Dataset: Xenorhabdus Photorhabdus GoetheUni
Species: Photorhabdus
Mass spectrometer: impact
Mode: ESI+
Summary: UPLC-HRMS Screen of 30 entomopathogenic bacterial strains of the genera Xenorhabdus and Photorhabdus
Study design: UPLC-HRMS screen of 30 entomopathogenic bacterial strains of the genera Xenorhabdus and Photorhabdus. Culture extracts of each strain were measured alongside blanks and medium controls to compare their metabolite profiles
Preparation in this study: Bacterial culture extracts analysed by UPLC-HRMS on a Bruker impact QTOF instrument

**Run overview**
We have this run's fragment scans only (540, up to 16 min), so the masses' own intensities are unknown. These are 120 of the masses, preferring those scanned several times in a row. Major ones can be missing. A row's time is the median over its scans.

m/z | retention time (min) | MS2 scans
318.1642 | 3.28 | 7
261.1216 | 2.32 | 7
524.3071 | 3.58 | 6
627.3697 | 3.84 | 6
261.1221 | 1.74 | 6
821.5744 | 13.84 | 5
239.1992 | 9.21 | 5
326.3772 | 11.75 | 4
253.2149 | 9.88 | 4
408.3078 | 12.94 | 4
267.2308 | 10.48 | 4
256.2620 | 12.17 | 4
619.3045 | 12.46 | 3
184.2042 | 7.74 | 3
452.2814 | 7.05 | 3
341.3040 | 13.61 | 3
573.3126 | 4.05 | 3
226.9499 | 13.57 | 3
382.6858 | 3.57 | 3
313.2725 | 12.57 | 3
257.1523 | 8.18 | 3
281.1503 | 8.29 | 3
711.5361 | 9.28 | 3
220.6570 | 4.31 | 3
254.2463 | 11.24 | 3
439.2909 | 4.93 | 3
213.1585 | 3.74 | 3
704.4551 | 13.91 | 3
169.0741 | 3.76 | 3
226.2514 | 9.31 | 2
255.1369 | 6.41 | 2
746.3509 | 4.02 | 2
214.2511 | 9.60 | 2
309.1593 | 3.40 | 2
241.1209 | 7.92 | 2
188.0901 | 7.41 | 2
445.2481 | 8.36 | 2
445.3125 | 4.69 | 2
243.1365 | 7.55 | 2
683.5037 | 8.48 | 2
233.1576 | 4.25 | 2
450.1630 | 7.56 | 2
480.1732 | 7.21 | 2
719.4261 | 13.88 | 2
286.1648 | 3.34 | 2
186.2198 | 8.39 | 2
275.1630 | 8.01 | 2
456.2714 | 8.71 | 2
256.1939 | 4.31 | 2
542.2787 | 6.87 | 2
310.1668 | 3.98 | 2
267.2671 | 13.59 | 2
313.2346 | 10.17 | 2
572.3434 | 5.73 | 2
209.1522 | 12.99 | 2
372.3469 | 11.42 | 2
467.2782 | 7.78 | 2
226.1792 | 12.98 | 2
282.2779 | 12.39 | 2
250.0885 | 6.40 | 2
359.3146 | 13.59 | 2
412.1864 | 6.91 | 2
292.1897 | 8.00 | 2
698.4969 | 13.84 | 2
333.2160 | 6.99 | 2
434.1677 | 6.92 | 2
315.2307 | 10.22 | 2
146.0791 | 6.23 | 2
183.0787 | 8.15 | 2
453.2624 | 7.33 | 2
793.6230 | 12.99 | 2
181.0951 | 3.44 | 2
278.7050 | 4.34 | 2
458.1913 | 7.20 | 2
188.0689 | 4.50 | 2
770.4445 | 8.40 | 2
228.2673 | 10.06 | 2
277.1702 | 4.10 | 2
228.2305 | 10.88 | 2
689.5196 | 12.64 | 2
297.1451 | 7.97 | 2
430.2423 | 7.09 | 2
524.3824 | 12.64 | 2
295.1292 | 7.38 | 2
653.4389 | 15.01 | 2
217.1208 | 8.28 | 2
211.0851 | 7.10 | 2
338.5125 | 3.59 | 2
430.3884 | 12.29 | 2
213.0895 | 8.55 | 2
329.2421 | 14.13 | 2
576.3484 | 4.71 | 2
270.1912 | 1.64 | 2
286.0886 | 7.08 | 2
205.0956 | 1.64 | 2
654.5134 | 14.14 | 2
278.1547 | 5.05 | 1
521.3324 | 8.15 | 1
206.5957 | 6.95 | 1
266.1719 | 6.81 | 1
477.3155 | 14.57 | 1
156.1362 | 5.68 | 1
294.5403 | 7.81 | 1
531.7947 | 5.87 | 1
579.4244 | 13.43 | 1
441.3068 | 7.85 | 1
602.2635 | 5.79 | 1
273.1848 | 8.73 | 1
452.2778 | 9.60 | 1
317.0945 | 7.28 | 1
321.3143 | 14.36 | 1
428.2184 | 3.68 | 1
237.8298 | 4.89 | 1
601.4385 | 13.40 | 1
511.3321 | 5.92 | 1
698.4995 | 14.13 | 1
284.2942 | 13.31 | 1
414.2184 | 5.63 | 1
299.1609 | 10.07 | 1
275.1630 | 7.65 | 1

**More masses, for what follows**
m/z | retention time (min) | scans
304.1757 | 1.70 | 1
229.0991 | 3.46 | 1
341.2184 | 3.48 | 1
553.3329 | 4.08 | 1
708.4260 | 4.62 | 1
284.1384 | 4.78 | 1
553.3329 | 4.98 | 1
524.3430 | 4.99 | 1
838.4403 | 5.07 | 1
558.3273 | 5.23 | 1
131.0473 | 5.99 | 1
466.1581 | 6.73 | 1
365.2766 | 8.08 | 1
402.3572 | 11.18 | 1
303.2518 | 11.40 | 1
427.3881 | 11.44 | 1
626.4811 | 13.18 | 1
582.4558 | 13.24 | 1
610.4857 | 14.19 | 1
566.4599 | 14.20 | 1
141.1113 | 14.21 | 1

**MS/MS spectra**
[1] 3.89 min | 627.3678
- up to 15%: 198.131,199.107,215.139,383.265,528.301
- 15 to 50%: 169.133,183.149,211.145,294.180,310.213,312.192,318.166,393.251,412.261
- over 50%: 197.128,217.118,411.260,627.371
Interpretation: [M+H]+ of C29H50N6O9; a weak lead is CCC(C)C(NC(=O)C1CCCN1C(=O)C(N)C(C)C)C(=O)NC(C(=O)N1CCCC1C(=O)NC(C(=O)O)C(C)O)C(C)O or something close to it. Class: Polypeptides.
Peaks: 627.371 = C29H51N6O9+ precursor; 528.301 = C24H42N5O8+ (loss of C5H9NO); 411.260 = C20H35N4O5+; 211.145 = C16H19+; 199.107 = C9H15N2O3+; 197.128 = C10H17N2O2+; 183.149 = C10H19N2O+; 169.133 = C9H17N2O+
Ranked candidates for C29H50N6O9 [M+H]+: CCC(C)C(NC(=O)C1CCCN1C(=O)C(N)C(C)C)C(=O)NC(C(=O)N1CCCC1C(=O)NC(C(=O)O)C(C)O)C(C)O: 0.38; CC(C)CC(NC(=O)C1CCCN1C(=O)C(N)C(C)C)C(=O)NC(C(=O)N1CCCC1C(=O)NC(C(=O)O)C(C)O)C(C)O (in silico): 0.04; none of these: 0.58

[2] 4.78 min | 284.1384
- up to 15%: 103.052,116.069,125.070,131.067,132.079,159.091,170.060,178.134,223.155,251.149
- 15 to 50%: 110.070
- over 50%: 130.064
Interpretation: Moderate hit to cyclo(L-Trp-L-Pro), O=C1NC(Cc2c[nH]c3ccccc23)C(=O)N2CCCC12; C16H17N3O2 as [M+H]+. The formula is firmer than the structure.
Peaks: 170.060 = C11H8NO+ (loss of C5H10N2O); 159.091 = C10H11N2+ (loss of C6H7NO2); 132.079 = C9H10N+ (loss of C7H8N2O2); 130.064 = C9H8N+ (loss of C7H10N2O2); 125.070 = C6H9N2O+ (loss of C10H9NO); 103.052 = C8H7+ (loss of C8H11N3O2)

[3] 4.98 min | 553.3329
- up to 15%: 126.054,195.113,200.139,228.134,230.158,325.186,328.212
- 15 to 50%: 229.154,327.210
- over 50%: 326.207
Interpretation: [M+H]+ of C26H44N6O7; a weak lead is CCC(C)C(NC(=O)C(N)CC(N)=O)C(=O)N1CCCC1C(=O)N1CCCC1C(=O)NC(CC(C)C)C(=O)O or something close to it. A better scan would help confirm this.
Ranked candidates for C26H44N6O7 [M+H]+: CCC(C)C(NC(=O)C(N)CC(N)=O)C(=O)N1CCCC1C(=O)N1CCCC1C(=O)NC(CC(C)C)C(=O)O: 0.28; CCC(C)C(NC(=O)C1CCCN1C(=O)C1CCCN1C(=O)C(NC(=O)C(N)CC(N)=O)C(C)CC)C(=O)O (in silico): 0.08; none of these: 0.64

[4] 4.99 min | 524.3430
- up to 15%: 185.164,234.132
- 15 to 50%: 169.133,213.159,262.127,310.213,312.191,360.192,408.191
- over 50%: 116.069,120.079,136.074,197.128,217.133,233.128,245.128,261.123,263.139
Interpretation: [M+H]+ of C26H45N5O6; a weak lead is CC(C)CC(NC(=O)C(N)C(C)C)C(=O)N1CCCC1C(=O)NC(C(=O)N1CCCC1C(=O)O)C(C)C or something close to it. A better scan would help confirm this.
Peaks: 312.191 = C15H26N3O4+; 310.213 = C16H28N3O3+; 217.133 = C13H17N2O+; 213.159 = C11H21N2O2+; 197.128 = C10H17N2O2+; 185.164 = C10H21N2O+; 169.133 = C9H17N2O+; 136.074 = C8H10NO+; 120.079 = C8H10N+; 116.069 = C5H10NO2+
Ranked candidates for C26H45N5O6 [M+H]+: CC(C)CC(NC(=O)C(N)C(C)C)C(=O)N1CCCC1C(=O)NC(C(=O)N1CCCC1C(=O)O)C(C)C: 0.36; CCC(C)C(NC(=O)C(N)C(C)C)C(=O)N1CCCC1C(=O)NC(C(=O)N1CCCC1C(=O)O)C(C)C (in silico): 0.04; none of these: 0.60

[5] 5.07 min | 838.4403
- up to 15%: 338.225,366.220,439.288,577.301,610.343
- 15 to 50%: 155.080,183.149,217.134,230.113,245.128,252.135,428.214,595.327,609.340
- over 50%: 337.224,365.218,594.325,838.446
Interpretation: [M+H]+ of C41H59N9O10; a weak lead is CCC(C)C(NC(=O)C1CCCN1C(=O)CNC(=O)C1CCCN1C(=O)C(Cc1ccccc1)NC(=O)C1CCCN1)C(=O)N1CCCC1C(=O)NC(CC(N)=O)C(=O)O or something close to it. Class: Peptidomimetics.
Peaks: 838.446 = C41H60N9O10+ precursor; 183.149 = C10H19N2O+; 155.080 = C7H11N2O2+

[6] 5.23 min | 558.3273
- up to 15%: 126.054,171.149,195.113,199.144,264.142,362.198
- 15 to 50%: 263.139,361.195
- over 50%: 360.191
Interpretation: [M+H]+ of C29H43N5O6; probably CC(C)C(N)C(=O)NC(C(=O)N1CCCC1C(=O)N1CCCC1C(=O)NC(Cc1ccccc1)C(=O)O)C(C)C or a near isomer. Class: Polypeptides.
Peaks: 360.191 = C19H26N3O4+ (loss of C10H18N2O2); 171.149 = C9H19N2O+

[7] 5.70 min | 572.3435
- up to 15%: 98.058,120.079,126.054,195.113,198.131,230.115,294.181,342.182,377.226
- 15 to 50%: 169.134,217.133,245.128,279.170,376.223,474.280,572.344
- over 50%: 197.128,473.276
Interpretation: [M+H]+ of C30H45N5O6; a weak lead is CC(C)CC(NC(=O)C(Cc1ccccc1)NC(=O)C1CCCN1C(=O)C1CCCN1C(=O)C(N)C(C)C)C(=O)O or something close to it.
Peaks: 572.344 = C30H46N5O6+ precursor; 473.276 = C25H37N4O5+ (loss of C5H9NO); 342.182 = C19H24N3O3+; 230.115 = C14H16NO2+; 217.133 = C13H17N2O+; 197.128 = C10H17N2O2+; 169.134 = C9H17N2O+; 126.054 = C6H8NO2+; 120.079 = C8H10N+; 98.058 = C5H8NO+

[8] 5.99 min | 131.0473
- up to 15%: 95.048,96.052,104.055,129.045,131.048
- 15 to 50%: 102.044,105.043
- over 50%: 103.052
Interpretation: [M+H-H2O]+ of C9H8O2; best candidate, uncertain: Cinnamic acid, O=C(O)C=Cc1ccccc1. Class: Cinnamic acids and derivatives.
Peaks: 103.052 = C8H7+ (loss of CO)
Ranked candidates for C9H8O2 [M+H-H2O]+: Cinnamic acid, O=C(O)C=Cc1ccccc1: 0.68; none of these: 0.32

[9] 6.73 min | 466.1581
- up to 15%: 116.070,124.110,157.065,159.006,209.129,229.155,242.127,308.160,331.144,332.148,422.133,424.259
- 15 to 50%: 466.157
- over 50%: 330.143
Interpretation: [M+Na]+ of C22H25N3O7; best candidate, uncertain: Photobactin, CC1OC(c2cccc(O)c2O)=NC1C(=O)NCCCCNC(=O)c1cccc(O)c1O. Class: Benzene and substituted derivatives. This ion alone may not settle the call.
Peaks: 466.157 = C22H25N3NaO7+ precursor; 116.070 = C5H10NO2+

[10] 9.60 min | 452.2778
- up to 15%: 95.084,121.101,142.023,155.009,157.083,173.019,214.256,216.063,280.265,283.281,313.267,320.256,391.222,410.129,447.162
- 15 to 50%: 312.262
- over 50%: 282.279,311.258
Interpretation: Lipid: LPE 16:1 (C21H42NO7P, [M+H]+).
Peaks: 391.222 = C19H36O6P+ (loss of C2H7NO); 311.258 = C19H35O3+ (loss of C2H8NO4P); 282.279 = C18H36NO+ (loss of C3H7O6P); 155.009 = C3H8O5P+

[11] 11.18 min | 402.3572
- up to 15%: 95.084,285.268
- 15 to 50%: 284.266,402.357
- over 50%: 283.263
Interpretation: [M]+ of C23H48NO4; probably 2-hexadecanoyloxyethyl-bis(2-hydroxyethyl)-methylazanium, CCCCCCCCCCCCCCCC(=O)OCC[N+](C)(CCO)CCO or a near isomer.
Peaks: 402.357 = C23H48NO4+ precursor; 283.263 = C18H35O2+ (loss of C5H13NO2)

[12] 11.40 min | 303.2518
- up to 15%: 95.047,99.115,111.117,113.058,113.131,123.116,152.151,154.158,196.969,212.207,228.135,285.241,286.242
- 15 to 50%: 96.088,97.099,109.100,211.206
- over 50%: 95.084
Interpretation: Tentatively the lipid MG 14:0 (C17H34O4, [M+H]+).
Peaks: 285.241 = C17H33O3+ (loss of H2O); 211.206 = C14H27O+ (loss of C3H8O3); 123.116 = C9H15+; 113.131 = C8H17+ (loss of C9H18O4); 113.058 = C6H9O2+; 111.117 = C8H15+ (loss of C9H20O4); 109.100 = C8H13+; 99.115 = C7H15+; 97.099 = C7H13+; 95.084 = C7H11+; 95.047 = C6H7O+

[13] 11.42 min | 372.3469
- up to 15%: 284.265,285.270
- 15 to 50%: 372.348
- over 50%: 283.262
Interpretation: [M]+ of C22H46NO3; a weak lead is 2-hexadecanoyloxyethyl-(2-hydroxyethyl)-dimethylazanium, CCCCCCCCCCCCCCCC(=O)OCC[N+](C)(C)CCO or something close to it.
Peaks: 283.262 = C18H35O2+ (loss of C4H11NO)

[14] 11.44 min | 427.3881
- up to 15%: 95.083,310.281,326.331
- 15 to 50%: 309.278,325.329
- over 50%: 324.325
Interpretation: [M+H]+ of C25H50N2O3; a weak lead is carboxymethyl-dimethyl-[3-(octadecanoylamino)propyl]azanium, CCCCCCCCCCCCCCCCCC(=O)NCCC[N+](C)(C)CC(=O)[O-] or something close to it.
Peaks: 324.325 = C21H42NO+ (loss of C4H9NO2); 309.278 = C20H37O2+ (loss of C5H14N2O)

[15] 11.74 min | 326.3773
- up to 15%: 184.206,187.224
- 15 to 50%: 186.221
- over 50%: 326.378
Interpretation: Didecyl-dimethylammonium, CCCCCCCCCC[N+](C)(C)CCCCCCCCCC or a close isomer (C22H48N, [M]+). Class: Organonitrogen compounds.
Peaks: 326.378 = C22H48N+ precursor; 186.221 = C12H28N+ (loss of C10H20); 184.206 = C12H26N+ (loss of C10H22)

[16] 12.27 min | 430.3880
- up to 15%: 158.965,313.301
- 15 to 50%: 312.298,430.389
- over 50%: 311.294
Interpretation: [M]+ of C25H52NO4; a weak lead is bis(2-hydroxyethyl)-methyl-(2-octadecanoyloxyethyl)azanium, CCCCCCCCCCCCCCCCCC(=O)OCC[N+](C)(CCO)CCO or something close to it.
Peaks: 430.389 = C25H52NO4+ precursor; 311.294 = C20H39O2+ (loss of C5H13NO2)

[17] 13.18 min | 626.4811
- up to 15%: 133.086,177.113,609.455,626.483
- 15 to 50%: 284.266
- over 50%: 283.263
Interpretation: [M+NH4]+ of C32H64O10; probably CCCCCCCCCCCCCCCC(=O)OCCOCCOCCOCCOCCOCCOCCOCCO or a near isomer.
Peaks: 626.483 = C32H68NO10+ precursor; 609.455 = C32H65O10+ (loss of NH3); 283.263 = C18H35O2+; 133.086 = C6H13O3+

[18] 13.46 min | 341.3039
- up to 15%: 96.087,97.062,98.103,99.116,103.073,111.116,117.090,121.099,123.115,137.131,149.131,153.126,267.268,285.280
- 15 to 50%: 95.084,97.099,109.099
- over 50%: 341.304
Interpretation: Probably MG 18:0, C21H42O4, as [M+H-H2O]+.
Peaks: 341.304 = C21H41O3+ precursor; 267.268 = C18H35O+ (loss of C3H6O2); 153.126 = C10H17O+ (loss of C11H24O2); 149.131 = C11H17+; 137.131 = C10H17+; 123.115 = C9H15+; 121.099 = C9H13+; 117.090 = C6H13O2+; 111.116 = C8H15+; 109.099 = C8H13+; 103.073 = C5H11O2+; 99.116 = C7H15+; 97.099 = C7H13+; 97.062 = C6H9O+; 95.084 = C7H11+

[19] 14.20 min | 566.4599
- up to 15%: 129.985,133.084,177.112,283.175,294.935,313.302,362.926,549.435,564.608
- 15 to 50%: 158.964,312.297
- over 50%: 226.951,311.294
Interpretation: [M+NH4]+ of C30H60O8; a weak lead is CCCCCCCCCCCCCCCCCC(=O)OCCOCCOCCOCCOCCOCCO or something close to it.

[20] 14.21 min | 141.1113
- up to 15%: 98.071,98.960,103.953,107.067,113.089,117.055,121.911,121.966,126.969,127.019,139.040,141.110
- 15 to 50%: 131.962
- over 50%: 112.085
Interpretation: [M+H]+ of C6H12N4; a weak lead is Methenamine, C1N2CN3CN1CN(C2)C3 or something close to it.
Peaks: 112.085 = C5H10N3+ (loss of CH3N); 98.071 = C4H8N3+ (loss of C2H5N)
Ranked candidates for C6H12N4 [M+H]+: Methenamine, C1N2CN3CN1CN(C2)C3: 0.43; 1,3,5-triazatricyclo[3.3.1.03,7]nonan-7-amine, NC12CN3CN(CN1C3)C2: 0.08; 1,3,5,7-tetrazatricyclo[5.1.1.13,5]decane, C1N2CN1CN1CN(C1)C2: 0.04; none of these: 0.45

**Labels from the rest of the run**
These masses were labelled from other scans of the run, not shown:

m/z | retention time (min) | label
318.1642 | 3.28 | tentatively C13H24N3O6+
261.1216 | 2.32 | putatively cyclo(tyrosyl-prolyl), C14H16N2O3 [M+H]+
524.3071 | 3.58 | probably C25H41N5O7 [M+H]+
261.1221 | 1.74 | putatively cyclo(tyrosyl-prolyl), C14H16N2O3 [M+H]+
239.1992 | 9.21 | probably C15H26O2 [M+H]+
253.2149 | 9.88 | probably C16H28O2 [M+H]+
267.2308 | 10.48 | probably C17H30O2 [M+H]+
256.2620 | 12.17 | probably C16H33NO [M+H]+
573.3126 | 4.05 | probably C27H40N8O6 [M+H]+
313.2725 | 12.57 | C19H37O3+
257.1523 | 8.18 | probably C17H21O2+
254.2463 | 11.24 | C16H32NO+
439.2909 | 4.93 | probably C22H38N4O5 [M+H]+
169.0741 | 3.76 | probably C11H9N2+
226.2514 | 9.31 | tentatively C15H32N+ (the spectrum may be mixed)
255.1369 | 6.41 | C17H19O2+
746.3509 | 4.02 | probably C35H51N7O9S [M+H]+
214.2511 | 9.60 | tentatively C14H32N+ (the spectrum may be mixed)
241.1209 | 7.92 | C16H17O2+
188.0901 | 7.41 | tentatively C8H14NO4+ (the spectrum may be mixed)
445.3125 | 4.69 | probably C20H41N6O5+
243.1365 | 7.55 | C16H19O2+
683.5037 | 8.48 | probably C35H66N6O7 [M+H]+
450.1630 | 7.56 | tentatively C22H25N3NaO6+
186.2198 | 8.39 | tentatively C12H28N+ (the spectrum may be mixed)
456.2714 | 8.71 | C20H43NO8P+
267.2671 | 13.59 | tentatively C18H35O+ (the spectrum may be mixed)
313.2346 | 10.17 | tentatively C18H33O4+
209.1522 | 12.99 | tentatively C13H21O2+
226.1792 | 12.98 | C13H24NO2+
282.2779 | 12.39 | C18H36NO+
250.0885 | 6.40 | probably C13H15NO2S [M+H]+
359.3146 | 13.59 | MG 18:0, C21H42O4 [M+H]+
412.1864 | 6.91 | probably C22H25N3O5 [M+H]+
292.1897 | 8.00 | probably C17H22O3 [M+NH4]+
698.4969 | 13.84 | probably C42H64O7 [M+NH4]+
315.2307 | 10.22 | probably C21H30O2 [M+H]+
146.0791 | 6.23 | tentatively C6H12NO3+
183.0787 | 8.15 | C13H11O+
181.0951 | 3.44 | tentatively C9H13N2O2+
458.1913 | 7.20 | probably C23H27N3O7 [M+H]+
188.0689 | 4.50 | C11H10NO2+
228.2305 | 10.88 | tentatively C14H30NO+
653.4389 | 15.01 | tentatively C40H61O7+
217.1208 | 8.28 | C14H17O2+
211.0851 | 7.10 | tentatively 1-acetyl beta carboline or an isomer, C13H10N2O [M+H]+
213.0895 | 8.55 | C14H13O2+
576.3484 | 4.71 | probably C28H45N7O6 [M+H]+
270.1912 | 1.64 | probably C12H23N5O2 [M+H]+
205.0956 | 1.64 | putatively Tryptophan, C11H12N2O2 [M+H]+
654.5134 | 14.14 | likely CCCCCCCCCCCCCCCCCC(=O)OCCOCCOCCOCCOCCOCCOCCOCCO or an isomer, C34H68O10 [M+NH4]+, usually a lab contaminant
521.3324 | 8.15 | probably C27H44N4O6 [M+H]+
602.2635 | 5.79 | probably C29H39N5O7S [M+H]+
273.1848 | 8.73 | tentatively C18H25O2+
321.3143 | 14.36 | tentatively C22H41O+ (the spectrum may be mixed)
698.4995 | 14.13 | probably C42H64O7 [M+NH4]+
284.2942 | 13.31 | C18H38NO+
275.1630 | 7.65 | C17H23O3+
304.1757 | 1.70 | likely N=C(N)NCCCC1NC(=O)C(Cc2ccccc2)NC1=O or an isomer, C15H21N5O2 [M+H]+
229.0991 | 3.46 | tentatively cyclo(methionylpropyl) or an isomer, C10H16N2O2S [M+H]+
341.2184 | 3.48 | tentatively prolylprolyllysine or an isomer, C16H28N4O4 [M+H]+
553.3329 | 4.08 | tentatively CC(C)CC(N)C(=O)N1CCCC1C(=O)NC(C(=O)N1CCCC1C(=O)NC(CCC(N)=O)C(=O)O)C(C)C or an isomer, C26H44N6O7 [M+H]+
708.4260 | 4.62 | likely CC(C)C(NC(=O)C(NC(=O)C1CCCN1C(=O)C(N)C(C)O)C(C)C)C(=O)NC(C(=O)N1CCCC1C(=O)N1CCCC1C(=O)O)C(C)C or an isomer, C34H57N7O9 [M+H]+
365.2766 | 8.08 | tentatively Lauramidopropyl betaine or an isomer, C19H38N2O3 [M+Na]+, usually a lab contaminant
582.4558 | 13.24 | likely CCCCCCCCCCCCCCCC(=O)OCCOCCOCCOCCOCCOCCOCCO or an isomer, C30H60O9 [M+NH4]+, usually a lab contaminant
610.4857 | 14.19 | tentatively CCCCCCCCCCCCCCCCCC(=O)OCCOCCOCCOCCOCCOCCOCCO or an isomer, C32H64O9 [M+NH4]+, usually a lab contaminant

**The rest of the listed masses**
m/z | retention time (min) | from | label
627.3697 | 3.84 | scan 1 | tentatively CCC(C)C(NC(=O)C1CCCN1C(=O)C(N)C(C)C)C(=O)NC(C(=O)N1CCCC1C(=O)NC(C(=O)O)C(C)O)C(C)O or an isomer, C29H50N6O9 [M+H]+
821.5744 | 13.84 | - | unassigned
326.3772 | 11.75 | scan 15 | Didecyl-dimethylammonium or an isomer, C22H48N [M]+, usually a lab contaminant
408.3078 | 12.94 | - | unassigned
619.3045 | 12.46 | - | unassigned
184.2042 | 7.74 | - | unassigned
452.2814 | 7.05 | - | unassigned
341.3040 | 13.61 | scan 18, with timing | probably [M+H-H2O]+ of the molecule that gives 359.3146 (MG 18:0)
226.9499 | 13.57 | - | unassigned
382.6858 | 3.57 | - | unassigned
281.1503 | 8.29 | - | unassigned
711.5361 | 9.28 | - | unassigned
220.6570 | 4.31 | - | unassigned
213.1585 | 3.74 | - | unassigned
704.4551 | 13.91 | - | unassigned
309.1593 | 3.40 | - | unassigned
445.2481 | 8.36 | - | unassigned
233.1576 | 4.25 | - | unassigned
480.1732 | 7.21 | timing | probably [M+Na]+ of the molecule that gives 458.1913 (C23H27N3O7)
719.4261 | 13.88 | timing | probably [M+K]+ of the molecule that gives 698.4969 (C42H64O7)
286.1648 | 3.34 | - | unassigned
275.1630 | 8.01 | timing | probably [M+H]+ of the molecule that gives 292.1897 (C17H22O3)
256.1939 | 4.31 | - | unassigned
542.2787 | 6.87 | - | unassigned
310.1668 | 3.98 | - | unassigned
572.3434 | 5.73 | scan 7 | tentatively CC(C)CC(NC(=O)C(Cc1ccccc1)NC(=O)C1CCCN1C(=O)C1CCCN1C(=O)C(N)C(C)C)C(=O)O or an isomer, C30H45N5O6 [M+H]+
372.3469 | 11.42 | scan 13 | tentatively 2-hexadecanoyloxyethyl-(2-hydroxyethyl)-dimethylazanium or an isomer, C22H46NO3 [M]+
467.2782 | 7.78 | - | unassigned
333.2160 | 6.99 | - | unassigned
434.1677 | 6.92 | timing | probably [M+Na]+ of the molecule that gives 412.1864 (C22H25N3O5)
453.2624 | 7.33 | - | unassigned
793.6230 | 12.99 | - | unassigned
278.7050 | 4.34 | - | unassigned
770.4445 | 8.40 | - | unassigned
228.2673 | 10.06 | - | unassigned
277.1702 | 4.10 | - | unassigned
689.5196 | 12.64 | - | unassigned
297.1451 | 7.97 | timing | probably [M+Na]+ of the molecule that gives 292.1897 (C17H22O3)
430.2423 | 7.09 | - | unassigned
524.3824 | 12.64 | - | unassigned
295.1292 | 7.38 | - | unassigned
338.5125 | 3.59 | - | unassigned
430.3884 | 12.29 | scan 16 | tentatively bis(2-hydroxyethyl)-methyl-(2-octadecanoyloxyethyl)azanium or an isomer, C25H52NO4 [M]+, usually a lab contaminant
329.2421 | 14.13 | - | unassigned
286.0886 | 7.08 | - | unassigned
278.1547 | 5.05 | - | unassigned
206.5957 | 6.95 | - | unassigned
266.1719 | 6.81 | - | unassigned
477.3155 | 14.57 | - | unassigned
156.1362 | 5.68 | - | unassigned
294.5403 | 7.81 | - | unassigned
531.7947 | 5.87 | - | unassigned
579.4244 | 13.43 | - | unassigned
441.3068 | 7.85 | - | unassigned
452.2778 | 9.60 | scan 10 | LPE 16:1, C21H42NO7P [M+H]+
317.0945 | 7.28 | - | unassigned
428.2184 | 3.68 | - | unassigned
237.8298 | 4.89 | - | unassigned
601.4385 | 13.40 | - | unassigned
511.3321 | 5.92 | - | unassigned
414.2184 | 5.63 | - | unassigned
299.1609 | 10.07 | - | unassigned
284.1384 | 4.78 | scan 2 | tentatively cyclo(L-Trp-L-Pro) or an isomer, C16H17N3O2 [M+H]+
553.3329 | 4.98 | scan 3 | tentatively CCC(C)C(NC(=O)C(N)CC(N)=O)C(=O)N1CCCC1C(=O)N1CCCC1C(=O)NC(CC(C)C)C(=O)O or an isomer, C26H44N6O7 [M+H]+
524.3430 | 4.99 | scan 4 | tentatively CC(C)CC(NC(=O)C(N)C(C)C)C(=O)N1CCCC1C(=O)NC(C(=O)N1CCCC1C(=O)O)C(C)C or an isomer, C26H45N5O6 [M+H]+
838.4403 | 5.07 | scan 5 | tentatively CCC(C)C(NC(=O)C1CCCN1C(=O)CNC(=O)C1CCCN1C(=O)C(Cc1ccccc1)NC(=O)C1CCCN1)C(=O)N1CCCC1C(=O)NC(CC(N)=O)C(=O)O or an isomer, C41H59N9O10 [M+H]+
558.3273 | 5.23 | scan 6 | likely CC(C)C(N)C(=O)NC(C(=O)N1CCCC1C(=O)N1CCCC1C(=O)NC(Cc1ccccc1)C(=O)O)C(C)C or an isomer, C29H43N5O6 [M+H]+
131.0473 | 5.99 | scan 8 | tentatively Cinnamic acid, C9H8O2 [M+H-H2O]+
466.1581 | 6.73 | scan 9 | tentatively Photobactin, C22H25N3O7 [M+Na]+
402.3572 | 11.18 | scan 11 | likely 2-hexadecanoyloxyethyl-bis(2-hydroxyethyl)-methylazanium or an isomer, C23H48NO4 [M]+, usually a lab contaminant
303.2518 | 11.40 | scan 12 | tentatively MG 14:0, C17H34O4 [M+H]+
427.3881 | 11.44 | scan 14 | tentatively carboxymethyl-dimethyl-[3-(octadecanoylamino)propyl]azanium or an isomer, C25H50N2O3 [M+H]+, usually a lab contaminant
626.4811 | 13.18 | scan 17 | likely CCCCCCCCCCCCCCCC(=O)OCCOCCOCCOCCOCCOCCOCCOCCO or an isomer, C32H64O10 [M+NH4]+, usually a lab contaminant
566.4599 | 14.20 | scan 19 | tentatively CCCCCCCCCCCCCCCCCC(=O)OCCOCCOCCOCCOCCOCCO or an isomer, C30H60O8 [M+NH4]+, usually a lab contaminant
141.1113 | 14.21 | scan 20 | tentatively Methenamine or an isomer, C6H12N4 [M+H]+, usually a lab contaminant

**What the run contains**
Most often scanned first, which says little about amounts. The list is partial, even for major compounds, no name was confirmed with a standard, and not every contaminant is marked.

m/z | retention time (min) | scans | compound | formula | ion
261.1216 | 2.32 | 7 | putatively cyclo(tyrosyl-prolyl) | C14H16N2O3 | [M+H]+
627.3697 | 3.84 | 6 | tentatively CCC(C)C(NC(=O)C1CCCN1C(=O)C(N)C(C)C)C(=O)NC(C(=O)N1CCCC1C(=O)NC(C(=O)O)C(C)O)C(C)O or an isomer | C29H50N6O9 | [M+H]+
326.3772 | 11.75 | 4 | Didecyl-dimethylammonium or an isomer, usually a lab contaminant | C22H48N | [M]+
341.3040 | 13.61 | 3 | MG 18:0 | C21H42O4 | probably [M+H-H2O]+
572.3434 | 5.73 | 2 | tentatively CC(C)CC(NC(=O)C(Cc1ccccc1)NC(=O)C1CCCN1C(=O)C1CCCN1C(=O)C(N)C(C)C)C(=O)O or an isomer | C30H45N5O6 | [M+H]+
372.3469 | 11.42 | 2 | tentatively 2-hexadecanoyloxyethyl-(2-hydroxyethyl)-dimethylazanium or an isomer | C22H46NO3 | [M]+
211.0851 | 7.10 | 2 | tentatively 1-acetyl beta carboline or an isomer | C13H10N2O | [M+H]+
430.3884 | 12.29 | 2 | tentatively bis(2-hydroxyethyl)-methyl-(2-octadecanoyloxyethyl)azanium or an isomer, usually a lab contaminant | C25H52NO4 | [M]+
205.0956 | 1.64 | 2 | putatively Tryptophan | C11H12N2O2 | [M+H]+
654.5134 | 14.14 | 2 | likely CCCCCCCCCCCCCCCCCC(=O)OCCOCCOCCOCCOCCOCCOCCOCCO or an isomer, usually a lab contaminant | C34H68O10 | [M+NH4]+
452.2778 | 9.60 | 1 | LPE 16:1 | C21H42NO7P | [M+H]+
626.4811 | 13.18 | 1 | likely CCCCCCCCCCCCCCCC(=O)OCCOCCOCCOCCOCCOCCOCCOCCO or an isomer, usually a lab contaminant | C32H64O10 | [M+NH4]+
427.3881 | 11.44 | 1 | tentatively carboxymethyl-dimethyl-[3-(octadecanoylamino)propyl]azanium or an isomer, usually a lab contaminant | C25H50N2O3 | [M+H]+
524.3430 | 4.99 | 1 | tentatively CC(C)CC(NC(=O)C(N)C(C)C)C(=O)N1CCCC1C(=O)NC(C(=O)N1CCCC1C(=O)O)C(C)C or an isomer | C26H45N5O6 | [M+H]+
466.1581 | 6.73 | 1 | tentatively Photobactin | C22H25N3O7 | [M+Na]+
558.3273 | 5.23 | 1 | likely CC(C)C(N)C(=O)NC(C(=O)N1CCCC1C(=O)N1CCCC1C(=O)NC(Cc1ccccc1)C(=O)O)C(C)C or an isomer | C29H43N5O6 | [M+H]+
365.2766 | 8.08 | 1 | tentatively Lauramidopropyl betaine or an isomer, usually a lab contaminant | C19H38N2O3 | [M+Na]+
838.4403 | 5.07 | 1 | tentatively CCC(C)C(NC(=O)C1CCCN1C(=O)CNC(=O)C1CCCN1C(=O)C(Cc1ccccc1)NC(=O)C1CCCN1)C(=O)N1CCCC1C(=O)NC(CC(N)=O)C(=O)O or an isomer | C41H59N9O10 | [M+H]+
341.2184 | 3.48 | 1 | tentatively prolylprolyllysine or an isomer | C16H28N4O4 | [M+H]+
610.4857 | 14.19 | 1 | tentatively CCCCCCCCCCCCCCCCCC(=O)OCCOCCOCCOCCOCCOCCOCCO or an isomer, usually a lab contaminant | C32H64O9 | [M+NH4]+
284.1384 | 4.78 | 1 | tentatively cyclo(L-Trp-L-Pro) or an isomer | C16H17N3O2 | [M+H]+
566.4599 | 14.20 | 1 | tentatively CCCCCCCCCCCCCCCCCC(=O)OCCOCCOCCOCCOCCOCCO or an isomer, usually a lab contaminant | C30H60O8 | [M+NH4]+
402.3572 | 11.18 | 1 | likely 2-hexadecanoyloxyethyl-bis(2-hydroxyethyl)-methylazanium or an isomer, usually a lab contaminant | C23H48NO4 | [M]+
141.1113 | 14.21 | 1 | tentatively Methenamine or an isomer, usually a lab contaminant | C6H12N4 | [M+H]+
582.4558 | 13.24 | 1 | likely CCCCCCCCCCCCCCCC(=O)OCCOCCOCCOCCOCCOCCOCCO or an isomer, usually a lab contaminant | C30H60O9 | [M+NH4]+
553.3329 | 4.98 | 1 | tentatively CCC(C)C(NC(=O)C(N)CC(N)=O)C(=O)N1CCCC1C(=O)N1CCCC1C(=O)NC(CC(C)C)C(=O)O or an isomer | C26H44N6O7 | [M+H]+
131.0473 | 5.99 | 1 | tentatively Cinnamic acid | C9H8O2 | [M+H-H2O]+
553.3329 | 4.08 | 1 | tentatively CC(C)CC(N)C(=O)N1CCCC1C(=O)NC(C(=O)N1CCCC1C(=O)NC(CCC(N)=O)C(=O)O)C(C)C or an isomer | C26H44N6O7 | [M+H]+
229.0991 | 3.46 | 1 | tentatively cyclo(methionylpropyl) or an isomer | C10H16N2O2S | [M+H]+
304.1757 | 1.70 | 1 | likely N=C(N)NCCCC1NC(=O)C(Cc2ccccc2)NC1=O or an isomer | C15H21N5O2 | [M+H]+
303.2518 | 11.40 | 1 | tentatively MG 14:0 | C17H34O4 | [M+H]+
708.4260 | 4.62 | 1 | likely CC(C)C(NC(=O)C(NC(=O)C1CCCN1C(=O)C(N)C(C)O)C(C)C)C(=O)NC(C(=O)N1CCCC1C(=O)N1CCCC1C(=O)O)C(C)C or an isomer | C34H57N7O9 | [M+H]+